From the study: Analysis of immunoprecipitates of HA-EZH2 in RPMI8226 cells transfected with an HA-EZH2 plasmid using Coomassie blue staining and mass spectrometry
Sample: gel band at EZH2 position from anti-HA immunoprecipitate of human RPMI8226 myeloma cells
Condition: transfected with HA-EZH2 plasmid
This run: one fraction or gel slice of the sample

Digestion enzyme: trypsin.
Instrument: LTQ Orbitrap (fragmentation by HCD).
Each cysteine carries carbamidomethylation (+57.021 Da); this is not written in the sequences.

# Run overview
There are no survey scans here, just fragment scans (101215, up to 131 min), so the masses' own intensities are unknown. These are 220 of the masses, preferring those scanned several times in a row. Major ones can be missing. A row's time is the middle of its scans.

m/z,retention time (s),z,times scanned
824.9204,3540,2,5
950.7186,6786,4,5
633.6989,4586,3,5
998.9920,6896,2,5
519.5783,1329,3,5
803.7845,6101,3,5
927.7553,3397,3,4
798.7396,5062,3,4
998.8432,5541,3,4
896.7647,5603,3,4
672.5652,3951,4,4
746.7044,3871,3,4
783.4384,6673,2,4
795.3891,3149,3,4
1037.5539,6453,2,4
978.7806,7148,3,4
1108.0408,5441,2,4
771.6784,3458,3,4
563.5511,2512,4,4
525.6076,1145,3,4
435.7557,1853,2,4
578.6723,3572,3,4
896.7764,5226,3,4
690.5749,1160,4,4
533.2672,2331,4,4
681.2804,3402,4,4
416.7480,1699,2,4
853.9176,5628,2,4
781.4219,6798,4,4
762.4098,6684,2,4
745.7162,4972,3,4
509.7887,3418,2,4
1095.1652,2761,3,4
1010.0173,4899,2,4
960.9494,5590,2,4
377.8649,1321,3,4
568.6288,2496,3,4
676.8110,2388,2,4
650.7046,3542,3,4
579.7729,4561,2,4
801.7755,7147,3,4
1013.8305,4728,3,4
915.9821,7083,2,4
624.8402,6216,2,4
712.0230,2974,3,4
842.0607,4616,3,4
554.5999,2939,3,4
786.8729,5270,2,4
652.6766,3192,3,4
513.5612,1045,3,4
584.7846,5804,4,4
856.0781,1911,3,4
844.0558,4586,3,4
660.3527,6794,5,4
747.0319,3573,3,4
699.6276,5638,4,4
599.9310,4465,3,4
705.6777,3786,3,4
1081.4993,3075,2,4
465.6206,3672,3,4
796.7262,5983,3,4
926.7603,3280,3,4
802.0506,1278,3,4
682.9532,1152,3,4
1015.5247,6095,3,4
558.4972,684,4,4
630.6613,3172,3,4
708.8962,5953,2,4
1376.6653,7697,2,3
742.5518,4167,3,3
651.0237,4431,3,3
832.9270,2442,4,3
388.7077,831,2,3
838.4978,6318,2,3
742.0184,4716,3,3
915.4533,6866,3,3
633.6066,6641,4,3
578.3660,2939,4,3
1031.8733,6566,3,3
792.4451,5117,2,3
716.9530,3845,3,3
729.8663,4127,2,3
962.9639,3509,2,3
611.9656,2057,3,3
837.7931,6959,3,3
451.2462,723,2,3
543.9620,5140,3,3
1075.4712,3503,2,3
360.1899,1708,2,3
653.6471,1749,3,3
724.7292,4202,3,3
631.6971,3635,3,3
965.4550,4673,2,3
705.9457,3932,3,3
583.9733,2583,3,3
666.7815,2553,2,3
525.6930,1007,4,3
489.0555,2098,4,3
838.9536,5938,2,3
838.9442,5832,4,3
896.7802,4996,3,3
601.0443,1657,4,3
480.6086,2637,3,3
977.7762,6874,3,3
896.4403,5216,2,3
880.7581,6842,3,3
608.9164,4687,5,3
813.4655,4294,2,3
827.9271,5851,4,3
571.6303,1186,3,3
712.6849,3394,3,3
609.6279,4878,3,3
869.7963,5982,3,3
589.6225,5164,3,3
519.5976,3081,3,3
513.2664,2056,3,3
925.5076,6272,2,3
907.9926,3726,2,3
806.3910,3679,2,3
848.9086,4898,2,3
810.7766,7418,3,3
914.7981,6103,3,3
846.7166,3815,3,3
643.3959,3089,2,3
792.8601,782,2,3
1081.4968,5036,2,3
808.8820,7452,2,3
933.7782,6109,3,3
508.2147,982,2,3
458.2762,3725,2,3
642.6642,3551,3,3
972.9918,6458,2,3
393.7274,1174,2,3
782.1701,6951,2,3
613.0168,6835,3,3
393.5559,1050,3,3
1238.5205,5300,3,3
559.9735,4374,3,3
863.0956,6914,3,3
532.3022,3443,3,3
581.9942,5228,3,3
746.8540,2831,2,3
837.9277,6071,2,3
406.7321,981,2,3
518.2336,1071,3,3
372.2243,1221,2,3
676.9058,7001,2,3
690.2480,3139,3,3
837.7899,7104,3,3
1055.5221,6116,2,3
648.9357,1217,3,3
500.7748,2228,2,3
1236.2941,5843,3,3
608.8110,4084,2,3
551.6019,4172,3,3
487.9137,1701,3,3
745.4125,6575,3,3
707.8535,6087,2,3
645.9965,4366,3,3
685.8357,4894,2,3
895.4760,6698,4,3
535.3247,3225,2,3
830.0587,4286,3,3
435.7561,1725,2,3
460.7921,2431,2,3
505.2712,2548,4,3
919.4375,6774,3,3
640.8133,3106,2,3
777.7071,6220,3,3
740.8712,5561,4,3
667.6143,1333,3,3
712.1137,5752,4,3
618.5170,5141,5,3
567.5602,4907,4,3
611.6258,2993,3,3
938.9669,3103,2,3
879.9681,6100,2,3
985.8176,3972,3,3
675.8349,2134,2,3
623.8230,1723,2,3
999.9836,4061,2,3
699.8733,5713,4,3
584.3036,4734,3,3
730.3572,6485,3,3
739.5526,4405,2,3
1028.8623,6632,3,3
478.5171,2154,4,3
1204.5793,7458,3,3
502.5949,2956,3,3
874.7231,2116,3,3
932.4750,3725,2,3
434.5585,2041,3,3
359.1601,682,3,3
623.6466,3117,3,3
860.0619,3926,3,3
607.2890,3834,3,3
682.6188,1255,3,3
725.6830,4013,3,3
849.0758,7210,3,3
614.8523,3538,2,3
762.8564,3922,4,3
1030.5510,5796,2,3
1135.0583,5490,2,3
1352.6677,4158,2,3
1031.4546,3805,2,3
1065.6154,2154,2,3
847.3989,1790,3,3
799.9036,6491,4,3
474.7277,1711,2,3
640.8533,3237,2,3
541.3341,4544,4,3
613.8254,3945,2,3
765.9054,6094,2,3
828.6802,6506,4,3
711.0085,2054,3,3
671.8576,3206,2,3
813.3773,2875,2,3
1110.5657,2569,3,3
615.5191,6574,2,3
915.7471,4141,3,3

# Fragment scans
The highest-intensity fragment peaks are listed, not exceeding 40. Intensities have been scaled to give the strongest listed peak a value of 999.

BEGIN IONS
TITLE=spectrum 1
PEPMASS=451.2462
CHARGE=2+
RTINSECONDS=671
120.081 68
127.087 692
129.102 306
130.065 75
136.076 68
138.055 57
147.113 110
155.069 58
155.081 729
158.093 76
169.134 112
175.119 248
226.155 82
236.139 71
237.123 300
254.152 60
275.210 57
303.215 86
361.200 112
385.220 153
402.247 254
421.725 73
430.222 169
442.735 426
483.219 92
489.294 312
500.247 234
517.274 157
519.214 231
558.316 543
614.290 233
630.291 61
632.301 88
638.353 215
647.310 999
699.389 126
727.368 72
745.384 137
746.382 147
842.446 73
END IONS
Peak labels: 175.119 = y1 +R; 402.247 = y3 +NI; 517.274 = y4 +D; 632.301 = y5 +D; 745.384 = y6 +L; 385.220 = b3 +RLD; 500.247 = b4 +D; 614.290 = b5 +N; 727.368 = b6 +I; 158.093 = y1-NH3; 483.219 = b4-NH3; 442.735 = prec-NH3^2+
Best candidate: RLDDNIR, 99%
Source protein: Vacuolar protein sorting-associated protein 53 homolog (VPS53, Q5VIR6)

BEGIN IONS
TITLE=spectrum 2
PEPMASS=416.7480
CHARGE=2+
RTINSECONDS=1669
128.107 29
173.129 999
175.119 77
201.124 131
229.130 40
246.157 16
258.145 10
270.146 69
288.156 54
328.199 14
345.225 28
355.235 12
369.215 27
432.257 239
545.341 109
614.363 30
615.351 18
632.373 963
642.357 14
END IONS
Peak labels: 175.119 = y1 +R; 246.157 = y2 +A; 345.225 = y3 +V; 432.257 = y4 +S; 545.341 = y5 +I; 632.373 = y6 +S; 201.124 = b2 +SI; 288.156 = b3 +S; 229.130 = y2-NH3; 328.199 = y3-NH3; 614.363 = y6-H2O; 615.351 = y6-NH3; 270.146 = b3-H2O; 173.129 = a2; 258.145 = internal SVA
Best candidate: SISISVAR, 99%
Source protein: Keratin, type II cytoskeletal 1 (KRT1, P04264) (or a close relative), a common contaminant

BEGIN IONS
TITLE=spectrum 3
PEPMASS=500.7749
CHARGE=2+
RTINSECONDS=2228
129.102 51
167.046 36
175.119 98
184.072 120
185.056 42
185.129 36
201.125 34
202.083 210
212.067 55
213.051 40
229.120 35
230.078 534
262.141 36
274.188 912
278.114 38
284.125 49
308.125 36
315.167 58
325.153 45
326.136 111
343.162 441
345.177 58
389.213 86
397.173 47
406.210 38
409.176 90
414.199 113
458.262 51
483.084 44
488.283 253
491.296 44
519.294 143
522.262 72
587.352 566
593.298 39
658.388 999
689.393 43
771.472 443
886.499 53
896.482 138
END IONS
Peak labels: 175.119 = y1 +R; 274.188 = y2 +V; 389.213 = y3 +D; 488.283 = y4 +V; 587.352 = y5 +V; 658.388 = y6 +A; 771.472 = y7 +L; 886.499 = y8 +D; 230.078 = b2 +ND; 343.162 = b3 +L; 414.199 = b4 +A; 212.067 = b2-H2O; 213.051 = b2-NH3; 325.153 = b3-H2O; 326.136 = b3-NH3; 397.173 = b4-NH3; 202.083 = a2; 315.167 = a3; 185.129 = internal LA; 201.125 = internal DL-CO; 229.120 = internal DL
Best candidate: NDLAVVDVR, 99%
Source protein: Nucleolin (NCL, P19338)
Probable co-eluting peptide: KYNILGTNAIM[Oxidation]DK [z=3] - 262.141 = y2; 406.210 = b3; 409.176 = y3; 519.294 = b4; 522.262 = y4; 593.298 = y5

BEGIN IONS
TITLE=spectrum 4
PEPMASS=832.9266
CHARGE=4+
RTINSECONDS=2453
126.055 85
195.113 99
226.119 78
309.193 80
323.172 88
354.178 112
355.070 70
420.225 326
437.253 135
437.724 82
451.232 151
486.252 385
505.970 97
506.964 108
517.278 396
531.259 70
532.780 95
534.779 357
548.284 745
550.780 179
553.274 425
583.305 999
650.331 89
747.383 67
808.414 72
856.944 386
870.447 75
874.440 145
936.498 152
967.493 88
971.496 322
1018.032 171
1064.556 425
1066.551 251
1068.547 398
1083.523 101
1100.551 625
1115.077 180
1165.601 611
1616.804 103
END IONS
Peak labels: 874.440 = y8; 437.724 = y8^2+; 971.496 = y9 +P; 486.252 = y9^2+; 1068.547 = y10 +P; 534.779 = y10^2+; 1165.601 = y11 +P; 583.305 = y11^2+; 808.414 = y15^2+; 856.944 = y16^2+ +P; 1018.032 = y19^2+ +PPQ; 1066.551 = y20^2+ +P; 1115.077 = y21^2+ +P; 553.274 = b5; 650.331 = b6 +P; 747.383 = b7 +P; 1100.551 = b10 +PQQ; 1083.523 = b10-NH3; 195.113 = internal PP; 226.119 = internal PQ; 323.172 = internal QPP; 354.178 = internal PQQ; 420.225 = internal QPPP; 451.232 = internal QQPP; 517.278 = internal PPPPQ; 548.284 = internal PPPQQ
Best candidate: APQQQPPPQQPPPPQPPPQQPPPPPSYSPAR, 90%
Source protein: Heterogeneous nuclear ribonucleoprotein U-like protein 1 (HNRNPUL1, Q9BUJ2)

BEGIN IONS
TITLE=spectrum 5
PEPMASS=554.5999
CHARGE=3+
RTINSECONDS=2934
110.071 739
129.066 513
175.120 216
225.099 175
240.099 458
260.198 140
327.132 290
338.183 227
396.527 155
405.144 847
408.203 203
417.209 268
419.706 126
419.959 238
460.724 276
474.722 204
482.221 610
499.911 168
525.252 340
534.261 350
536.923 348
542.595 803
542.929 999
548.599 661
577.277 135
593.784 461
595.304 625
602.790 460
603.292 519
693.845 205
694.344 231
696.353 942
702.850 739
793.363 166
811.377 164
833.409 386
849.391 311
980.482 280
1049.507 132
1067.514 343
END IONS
Peak labels: 175.120 = y1 +R; 482.221 = y3 +FC; 595.304 = y4 +L; 696.353 = y5 +T; 833.409 = y6 +H; 417.209 = y6^2+; 980.482 = y7 +F; 1067.514 = y8 +S; 534.261 = y8^2+; 602.790 = y9^2+ +H; 702.850 = y11^2+ +SL; 408.203 = y6-H2O^2+; 1049.507 = y8-H2O; 593.784 = y9-H2O^2+; 693.845 = y11-H2O^2+; 240.099 = b2-H2O; 327.132 = b3-H2O; 577.277 = b5-H2O; 811.377 = b7-H2O; 474.722 = b8-H2O^2+; 525.252 = b9-H2O^2+; 548.599 = prec-H2O^3+; 225.099 = internal HS; 338.183 = internal SLH; 110.071 = immonium H; 603.292 = y9^2+ M+1; 694.344 = y11-H2O^2+ M+1
Best candidate: EQSLHSFHTLFCR, 99%
Source protein: Histone-lysine N-methyltransferase EZH2 (EZH2, Q15910) (or a close relative)

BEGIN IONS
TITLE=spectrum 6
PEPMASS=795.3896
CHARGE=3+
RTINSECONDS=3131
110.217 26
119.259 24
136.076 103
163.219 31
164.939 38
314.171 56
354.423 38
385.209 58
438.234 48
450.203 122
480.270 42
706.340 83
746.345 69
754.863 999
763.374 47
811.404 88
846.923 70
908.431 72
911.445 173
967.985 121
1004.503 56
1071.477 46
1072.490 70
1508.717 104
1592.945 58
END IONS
Peak labels: 908.431 = y8; 1071.477 = y9 +Y; 706.340 = y12^2+ +PDK; 1508.717 = y13 +P; 754.863 = y13^2+; 811.404 = y14^2+ +L; 846.923 = y15^2+ +A; 911.445 = y16^2+ +E; 967.985 = y17^2+ +I; 450.203 = b4; 746.345 = b7-NH3; 314.171 = internal AIE; 385.209 = internal AIEA; 438.234 = internal PPDK; 136.076 = immonium Y
Best candidate: YSQAIEALPPDKYGQNESFAR, 90%
Source protein: Dual specificity protein kinase TTK (TTK, P33981)

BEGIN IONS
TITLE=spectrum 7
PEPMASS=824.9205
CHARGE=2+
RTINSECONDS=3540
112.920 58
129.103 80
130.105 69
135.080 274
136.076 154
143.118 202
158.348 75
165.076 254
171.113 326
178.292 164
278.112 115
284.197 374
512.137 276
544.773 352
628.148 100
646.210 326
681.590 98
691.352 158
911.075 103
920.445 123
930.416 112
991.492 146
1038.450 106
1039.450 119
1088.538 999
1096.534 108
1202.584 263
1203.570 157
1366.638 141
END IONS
Peak labels: 920.445 = y8; 991.492 = y9 +A; 1088.538 = y10 +P; 544.773 = y10^2+; 1202.584 = y11 +N; 171.113 = b2 +AV; 284.197 = b3 +I; 129.103 = y1-H2O; 143.118 = a2; 278.112 = internal YN; 136.076 = immonium Y
Best candidate: AVIYNPATQADWTAK, 99%
Source protein: Myosin-10 (MYH10, P35580)

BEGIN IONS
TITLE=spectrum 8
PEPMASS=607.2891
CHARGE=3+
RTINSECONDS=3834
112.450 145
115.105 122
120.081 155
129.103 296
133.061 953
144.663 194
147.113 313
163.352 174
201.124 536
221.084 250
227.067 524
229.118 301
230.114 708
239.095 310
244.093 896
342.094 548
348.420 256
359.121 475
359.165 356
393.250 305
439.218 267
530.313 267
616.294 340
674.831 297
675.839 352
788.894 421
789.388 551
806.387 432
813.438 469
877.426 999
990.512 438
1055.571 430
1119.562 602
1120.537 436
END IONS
Peak labels: 147.113 = y1 +K; 393.250 = y3 +FV; 530.313 = y4 +H; 806.387 = y6 +M[Oxidation]E; 877.426 = y7 +A; 439.218 = y7^2+; 990.512 = y8 +I; 1119.562 = y9 +E; 674.831 = y11^2+ +TQ; 788.894 = y13^2+ +DL; 244.093 = b2 +DQ; 359.121 = b3 +D; 129.103 = y1-H2O; 227.067 = b2-NH3; 342.094 = b3-NH3; 201.124 = internal DL-CO; 229.118 = internal DL; 230.114 = internal TQ; 120.081 = immonium F
Best candidate: DQDLTQEIAM[Oxidation]EHFVK, 99%
Source protein: A-kinase anchor protein 8-like (AKAP8L, Q9ULX6)

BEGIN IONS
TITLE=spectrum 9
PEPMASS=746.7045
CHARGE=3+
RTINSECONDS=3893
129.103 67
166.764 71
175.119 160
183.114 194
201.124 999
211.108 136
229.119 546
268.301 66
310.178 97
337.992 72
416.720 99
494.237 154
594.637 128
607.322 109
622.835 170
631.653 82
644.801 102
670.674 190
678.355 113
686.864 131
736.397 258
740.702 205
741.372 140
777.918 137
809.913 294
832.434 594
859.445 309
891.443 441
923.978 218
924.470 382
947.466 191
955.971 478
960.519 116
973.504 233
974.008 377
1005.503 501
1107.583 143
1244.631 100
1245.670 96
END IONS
Peak labels: 175.119 = y1 +R; 494.237 = y4 +FGD; 607.322 = y5 +I; 832.434 = y7 +PQ; 416.720 = y7^2+; 960.519 = y8 +K; 1107.583 = y9 +F; 622.835 = y10^2+ +H; 686.864 = y11^2+ +Q; 736.397 = y12^2+ +V; 809.913 = y13^2+ +M[Oxidation]; 891.443 = y14^2+ +Y; 955.971 = y15^2+ +E; 1005.503 = y16^2+ +V; 670.674 = y16^3+; 229.119 = b2 +EV; 678.355 = y11-NH3^2+; 777.918 = y13-CH4SO^2+; 859.445 = y14-CH4SO^2+; 947.466 = y15-NH3^2+; 973.504 = y16-CH4SO^2+; 211.108 = b2-H2O; 310.178 = b3-H2O; 201.124 = a2; 740.702 = prec-H2O^3+; 974.008 = y16-CH4SO^2+ M+1
Best candidate: EVVEYM[Oxidation]VQHFKPQIFGDR, 99%
Source protein: Protein argonaute-1 (AGO1, Q9UL18)

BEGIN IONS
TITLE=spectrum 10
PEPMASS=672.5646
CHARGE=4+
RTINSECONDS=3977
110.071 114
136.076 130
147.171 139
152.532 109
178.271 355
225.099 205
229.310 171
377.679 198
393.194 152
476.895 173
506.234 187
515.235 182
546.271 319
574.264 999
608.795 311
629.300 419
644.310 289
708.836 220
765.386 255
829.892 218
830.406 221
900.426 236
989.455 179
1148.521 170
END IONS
Peak labels: 629.300 = y5; 989.455 = y8 +NM[Oxidation]V; 608.795 = y10^2+ +VQ; 644.310 = y11^2+ +A; 708.836 = y12^2+ +E; 765.386 = y13^2+ +L; 829.892 = y14^2+ +E; 225.099 = b2 +HS; 574.264 = b5 +SVY; 900.426 = b8 +PTQ; 515.235 = b9^2+ +E; 393.194 = b4-H2O; 377.679 = b7-H2O^2+; 506.234 = b9-H2O^2+; 546.271 = a5; 110.071 = immonium H; 136.076 = immonium Y
Best candidate: HSSVYPTQEELEAVQNM[Oxidation]VSHTER, 90%
Source protein: Interleukin enhancer-binding factor 3 (ILF3, Q12906)

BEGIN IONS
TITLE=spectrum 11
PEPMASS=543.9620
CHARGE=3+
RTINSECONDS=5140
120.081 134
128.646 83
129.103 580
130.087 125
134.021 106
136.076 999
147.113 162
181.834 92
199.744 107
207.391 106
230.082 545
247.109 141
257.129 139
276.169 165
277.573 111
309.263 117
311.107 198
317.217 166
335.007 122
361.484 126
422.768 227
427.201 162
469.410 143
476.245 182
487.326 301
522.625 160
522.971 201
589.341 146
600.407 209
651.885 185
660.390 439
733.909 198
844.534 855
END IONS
Peak labels: 147.113 = y1 +K; 317.217 = y3 +GL; 487.326 = y5 +GI; 600.407 = y6 +L; 844.534 = y8 +PF; 422.768 = y8^2+; 660.390 = y12^2+; 733.909 = y13^2+ +M[Oxidation]; 311.107 = b2 +YM[Oxidation]; 129.103 = y1-H2O; 130.087 = y1-NH3; 651.885 = y12-NH3^2+; 247.109 = b2-CH4SO; 276.169 = internal FK; 120.081 = immonium F; 136.076 = immonium Y
Best candidate: YM[Oxidation]EAFKPFLGIGLK, 99%
Source protein: Importin subunit beta-1 (KPNB1, Q14974)

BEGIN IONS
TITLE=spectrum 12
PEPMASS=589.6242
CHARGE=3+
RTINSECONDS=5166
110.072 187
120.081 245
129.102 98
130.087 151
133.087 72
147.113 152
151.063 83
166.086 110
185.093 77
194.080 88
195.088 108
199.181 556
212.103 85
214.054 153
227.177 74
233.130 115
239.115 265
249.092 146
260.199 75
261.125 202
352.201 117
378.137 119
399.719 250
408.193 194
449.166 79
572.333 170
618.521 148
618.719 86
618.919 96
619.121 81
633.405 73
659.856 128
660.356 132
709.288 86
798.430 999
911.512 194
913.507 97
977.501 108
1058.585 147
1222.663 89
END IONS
Peak labels: 572.333 = y4; 798.430 = y6 +PE; 399.719 = y6^2+; 911.512 = y7 +L; 1058.585 = y8 +F; 659.856 = y10^2+ +PY; 249.092 = b2 +TM[Oxidation]; 378.137 = b3 +E; 449.166 = b4 +A; 709.288 = b6 +PY; 185.093 = b2-CH4SO; 233.130 = internal PY-CO; 261.125 = internal PY; 408.193 = internal PYF; 110.072 = immonium H; 120.081 = immonium F; 660.356 = y10^2+ M+1
Best candidate: TM[Oxidation]EAPYFLPEHIFR, 99%
Source protein: Protein EFR3 homolog A (EFR3A, Q14156)

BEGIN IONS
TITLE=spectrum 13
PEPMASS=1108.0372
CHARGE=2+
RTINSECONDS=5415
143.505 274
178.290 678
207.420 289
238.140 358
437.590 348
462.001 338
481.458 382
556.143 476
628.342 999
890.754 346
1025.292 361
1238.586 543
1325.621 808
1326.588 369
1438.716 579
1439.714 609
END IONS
Peak labels: 628.342 = y6; 1238.586 = y12; 1325.621 = y13 +S; 1438.716 = y14 +L; 1439.714 = y14 M+1
Best candidate: DLYANTVLSGGTTMYPGIADR, 60%
Source protein: Actin, cytoplasmic 1 (ACTB, P60709) (or a close relative), if the peptide is right

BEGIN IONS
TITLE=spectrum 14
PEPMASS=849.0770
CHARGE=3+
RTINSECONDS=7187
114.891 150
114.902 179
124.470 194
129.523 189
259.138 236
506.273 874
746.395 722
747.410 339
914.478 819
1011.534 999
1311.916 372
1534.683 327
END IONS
Peak labels: 746.395 = y6; 914.478 = y8 +PA; 1011.534 = y9 +P; 506.273 = y9^2+; 1534.683 = b13
Best candidate: LGIDDLVHFDFM[Oxidation]DPPAPETLMR, 60%
Source protein: ATP-dependent RNA helicase DHX15 (DHX15, O43143), if the peptide is right

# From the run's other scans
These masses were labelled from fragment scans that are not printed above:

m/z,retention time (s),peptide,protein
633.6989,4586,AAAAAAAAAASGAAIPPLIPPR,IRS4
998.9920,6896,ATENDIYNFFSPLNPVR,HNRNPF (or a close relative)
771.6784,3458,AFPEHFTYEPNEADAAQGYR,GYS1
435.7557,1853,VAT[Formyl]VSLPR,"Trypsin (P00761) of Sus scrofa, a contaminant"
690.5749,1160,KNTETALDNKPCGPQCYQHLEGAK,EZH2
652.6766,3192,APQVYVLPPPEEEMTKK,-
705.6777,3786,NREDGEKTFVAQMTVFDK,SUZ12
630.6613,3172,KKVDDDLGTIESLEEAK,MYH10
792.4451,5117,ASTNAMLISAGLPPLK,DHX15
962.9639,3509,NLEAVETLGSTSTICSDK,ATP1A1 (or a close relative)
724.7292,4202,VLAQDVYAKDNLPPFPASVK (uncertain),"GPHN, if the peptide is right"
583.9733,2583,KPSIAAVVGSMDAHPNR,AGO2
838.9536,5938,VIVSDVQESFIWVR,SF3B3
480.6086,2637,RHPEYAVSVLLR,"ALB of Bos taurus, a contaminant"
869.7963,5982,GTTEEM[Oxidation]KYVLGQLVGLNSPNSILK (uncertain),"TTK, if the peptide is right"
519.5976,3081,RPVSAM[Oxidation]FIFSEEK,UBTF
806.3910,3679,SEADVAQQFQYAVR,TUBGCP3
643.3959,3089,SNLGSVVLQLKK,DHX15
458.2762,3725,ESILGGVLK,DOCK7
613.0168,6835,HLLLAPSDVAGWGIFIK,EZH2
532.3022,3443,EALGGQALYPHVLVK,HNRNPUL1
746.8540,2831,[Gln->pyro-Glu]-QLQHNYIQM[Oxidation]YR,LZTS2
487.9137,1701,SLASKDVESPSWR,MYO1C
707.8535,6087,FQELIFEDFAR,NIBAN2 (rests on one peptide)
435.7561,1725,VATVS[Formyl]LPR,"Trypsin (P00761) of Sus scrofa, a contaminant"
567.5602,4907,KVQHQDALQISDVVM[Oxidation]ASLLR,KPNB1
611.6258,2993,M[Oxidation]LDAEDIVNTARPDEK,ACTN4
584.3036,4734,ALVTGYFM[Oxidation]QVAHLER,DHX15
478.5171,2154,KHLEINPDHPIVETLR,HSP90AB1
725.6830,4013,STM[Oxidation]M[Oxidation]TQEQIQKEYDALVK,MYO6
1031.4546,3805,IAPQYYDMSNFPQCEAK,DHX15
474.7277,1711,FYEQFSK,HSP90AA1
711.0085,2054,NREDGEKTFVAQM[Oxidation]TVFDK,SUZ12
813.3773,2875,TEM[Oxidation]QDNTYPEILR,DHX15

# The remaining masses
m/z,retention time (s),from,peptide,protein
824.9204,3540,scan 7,AVIYNPATQADWTAK,MYH10
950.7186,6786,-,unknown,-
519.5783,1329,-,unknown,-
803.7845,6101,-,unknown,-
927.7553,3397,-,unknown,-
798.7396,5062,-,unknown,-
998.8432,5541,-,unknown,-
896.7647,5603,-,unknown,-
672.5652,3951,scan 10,HSSVYPTQEELEAVQNM[Oxidation]VSHTER,ILF3
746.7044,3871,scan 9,EVVEYM[Oxidation]VQHFKPQIFGDR,AGO1
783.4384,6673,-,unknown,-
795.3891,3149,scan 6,YSQAIEALPPDKYGQNESFAR,TTK
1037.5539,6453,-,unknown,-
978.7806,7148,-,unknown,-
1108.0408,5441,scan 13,DLYANTVLSGGTTMYPGIADR (uncertain),"ACTB (or a close relative), if the peptide is right"
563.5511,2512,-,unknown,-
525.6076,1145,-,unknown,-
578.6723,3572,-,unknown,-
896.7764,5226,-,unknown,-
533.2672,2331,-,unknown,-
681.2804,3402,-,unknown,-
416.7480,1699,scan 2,SISISVAR,"KRT1 (or a close relative), a contaminant"
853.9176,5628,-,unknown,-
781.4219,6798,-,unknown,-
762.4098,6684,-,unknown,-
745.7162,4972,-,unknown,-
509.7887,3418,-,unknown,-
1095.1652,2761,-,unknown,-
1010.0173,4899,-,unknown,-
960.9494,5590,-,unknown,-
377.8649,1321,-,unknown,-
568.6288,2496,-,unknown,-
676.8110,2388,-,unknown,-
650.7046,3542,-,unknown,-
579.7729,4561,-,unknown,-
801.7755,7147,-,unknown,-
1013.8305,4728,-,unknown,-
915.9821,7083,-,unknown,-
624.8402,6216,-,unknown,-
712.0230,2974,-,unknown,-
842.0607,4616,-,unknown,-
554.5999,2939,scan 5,EQSLHSFHTLFCR,EZH2 (or a close relative)
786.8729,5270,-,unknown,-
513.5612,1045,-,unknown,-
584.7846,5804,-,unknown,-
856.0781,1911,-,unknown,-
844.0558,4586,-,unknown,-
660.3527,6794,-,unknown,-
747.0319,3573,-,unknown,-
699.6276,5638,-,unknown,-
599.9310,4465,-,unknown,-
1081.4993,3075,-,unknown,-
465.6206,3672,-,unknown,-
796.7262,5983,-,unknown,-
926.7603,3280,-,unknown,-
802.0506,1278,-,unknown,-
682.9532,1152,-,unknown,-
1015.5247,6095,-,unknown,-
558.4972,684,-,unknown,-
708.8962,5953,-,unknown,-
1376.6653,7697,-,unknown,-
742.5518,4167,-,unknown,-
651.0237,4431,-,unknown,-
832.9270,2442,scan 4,APQQQPPPQQPPPPQPPPQQPPPPPSYSPAR,HNRNPUL1
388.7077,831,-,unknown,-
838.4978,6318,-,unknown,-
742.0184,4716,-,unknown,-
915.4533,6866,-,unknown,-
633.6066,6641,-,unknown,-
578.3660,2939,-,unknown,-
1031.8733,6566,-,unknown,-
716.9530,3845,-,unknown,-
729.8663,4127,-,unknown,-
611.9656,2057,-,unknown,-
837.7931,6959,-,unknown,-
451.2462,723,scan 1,RLDDNIR,VPS53
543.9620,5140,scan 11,YM[Oxidation]EAFKPFLGIGLK,KPNB1
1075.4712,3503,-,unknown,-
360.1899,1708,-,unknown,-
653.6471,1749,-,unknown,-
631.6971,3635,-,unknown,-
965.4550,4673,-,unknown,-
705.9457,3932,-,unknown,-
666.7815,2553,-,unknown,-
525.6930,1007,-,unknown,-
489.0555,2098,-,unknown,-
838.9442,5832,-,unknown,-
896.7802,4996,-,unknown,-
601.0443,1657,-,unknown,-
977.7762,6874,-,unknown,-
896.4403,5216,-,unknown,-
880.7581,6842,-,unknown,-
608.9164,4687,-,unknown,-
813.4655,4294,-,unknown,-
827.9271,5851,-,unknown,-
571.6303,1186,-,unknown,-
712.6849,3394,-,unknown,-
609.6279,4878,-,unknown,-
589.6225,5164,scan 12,TM[Oxidation]EAPYFLPEHIFR,EFR3A
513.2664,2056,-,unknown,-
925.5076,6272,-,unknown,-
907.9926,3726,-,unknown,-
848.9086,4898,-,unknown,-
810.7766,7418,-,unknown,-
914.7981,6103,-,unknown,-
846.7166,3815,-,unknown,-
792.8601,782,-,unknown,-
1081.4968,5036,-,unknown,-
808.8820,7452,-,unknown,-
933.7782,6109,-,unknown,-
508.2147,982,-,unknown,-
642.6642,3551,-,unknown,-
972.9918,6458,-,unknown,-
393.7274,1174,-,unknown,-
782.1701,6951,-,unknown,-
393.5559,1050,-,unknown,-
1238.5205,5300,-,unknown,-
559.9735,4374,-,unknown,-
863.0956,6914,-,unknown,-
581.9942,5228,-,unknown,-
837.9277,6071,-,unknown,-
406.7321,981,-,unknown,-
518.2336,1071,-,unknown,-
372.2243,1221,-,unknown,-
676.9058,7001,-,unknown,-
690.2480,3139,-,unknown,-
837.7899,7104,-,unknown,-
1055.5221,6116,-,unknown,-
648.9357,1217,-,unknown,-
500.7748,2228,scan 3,NDLAVVDVR,NCL
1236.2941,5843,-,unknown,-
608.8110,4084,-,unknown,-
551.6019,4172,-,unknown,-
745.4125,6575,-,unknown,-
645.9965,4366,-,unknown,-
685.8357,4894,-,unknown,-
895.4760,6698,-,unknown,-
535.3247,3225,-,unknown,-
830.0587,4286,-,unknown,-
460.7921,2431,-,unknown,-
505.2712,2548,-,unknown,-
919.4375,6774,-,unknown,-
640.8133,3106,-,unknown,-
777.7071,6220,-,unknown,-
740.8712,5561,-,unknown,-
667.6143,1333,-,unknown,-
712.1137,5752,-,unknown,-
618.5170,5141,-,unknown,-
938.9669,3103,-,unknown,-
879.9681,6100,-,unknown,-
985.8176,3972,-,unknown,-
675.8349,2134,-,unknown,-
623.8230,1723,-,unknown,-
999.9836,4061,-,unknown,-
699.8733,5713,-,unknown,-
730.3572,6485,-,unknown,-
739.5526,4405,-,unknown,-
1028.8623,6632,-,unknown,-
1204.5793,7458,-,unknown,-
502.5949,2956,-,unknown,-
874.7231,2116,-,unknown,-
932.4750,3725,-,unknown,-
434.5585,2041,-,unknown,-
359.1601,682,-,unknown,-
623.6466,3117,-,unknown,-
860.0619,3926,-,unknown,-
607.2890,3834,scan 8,DQDLTQEIAM[Oxidation]EHFVK,AKAP8L
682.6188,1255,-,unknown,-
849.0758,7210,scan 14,LGIDDLVHFDFM[Oxidation]DPPAPETLMR (uncertain),"DHX15, if the peptide is right"
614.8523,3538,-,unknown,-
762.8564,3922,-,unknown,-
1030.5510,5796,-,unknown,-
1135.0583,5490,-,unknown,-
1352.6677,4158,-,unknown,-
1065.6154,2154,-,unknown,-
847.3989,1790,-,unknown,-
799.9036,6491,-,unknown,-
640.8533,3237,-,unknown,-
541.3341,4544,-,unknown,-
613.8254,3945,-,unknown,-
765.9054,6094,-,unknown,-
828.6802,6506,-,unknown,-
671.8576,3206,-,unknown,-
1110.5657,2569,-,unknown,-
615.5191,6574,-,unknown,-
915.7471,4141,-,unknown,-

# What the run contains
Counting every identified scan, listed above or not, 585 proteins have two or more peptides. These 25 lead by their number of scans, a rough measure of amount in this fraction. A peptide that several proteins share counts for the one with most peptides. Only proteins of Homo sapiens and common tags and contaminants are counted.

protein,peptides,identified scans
"Histone-lysine N-methyltransferase EZH2 (EZH2, Q15910)",201,936
"Myosin-9 (MYH9, P35579)",120,159
"Protein argonaute-2 (AGO2, Q9UKV8)",81,145
"Heat shock protein HSP 90-beta (HSP90AB1, P08238)",75,140
"Trypsin (P00761, Sus scrofa), a common contaminant",38,139
"Nucleolar RNA helicase 2 (DDX21, Q9NR30)",79,137
"ATP-dependent RNA helicase DHX15 (DHX15, O43143)",59,134
"Myosin-10 (MYH10, P35580)",88,114
"Heterogeneous nuclear ribonucleoprotein U-like protein 1 (HNRNPUL1, Q9BUJ2)",46,99
"NF-kappa-B-repressing factor (NKRF, O15226)",63,94
"Polycomb protein SUZ12 (SUZ12, Q15022)",58,92
"Unconventional myosin-VI (MYO6, Q9UM54)",67,88
"Keratin, type II cytoskeletal 1 (KRT1, P04264), a common contaminant",62,88
"26S proteasome non-ATPase regulatory subunit 2 (PSMD2, Q13200)",61,87
"Heterogeneous nuclear ribonucleoprotein U (HNRNPU, Q00839)",49,73
"Poly [ADP-ribose] polymerase 1 (PARP1, P09874)",55,69
"Plakophilin-2 (PKP2, Q99959)",51,69
"Nuclear pore complex protein Nup93 (NUP93, Q8N1F7)",42,66
"Interleukin enhancer-binding factor 3 (ILF3, Q12906)",44,65
"Transitional endoplasmic reticulum ATPase (VCP, P55072)",46,63
"DNA replication licensing factor MCM5 (MCM5, P33992)",40,63
"Nucleolin (NCL, P19338)",43,62
"Progesterone-induced-blocking factor 1 (PIBF1, Q8WXW3)",53,61
"Nexilin (NEXN, Q0ZGT2)",48,61
"DISP complex protein LRCH3 (LRCH3, Q96II8)",45,61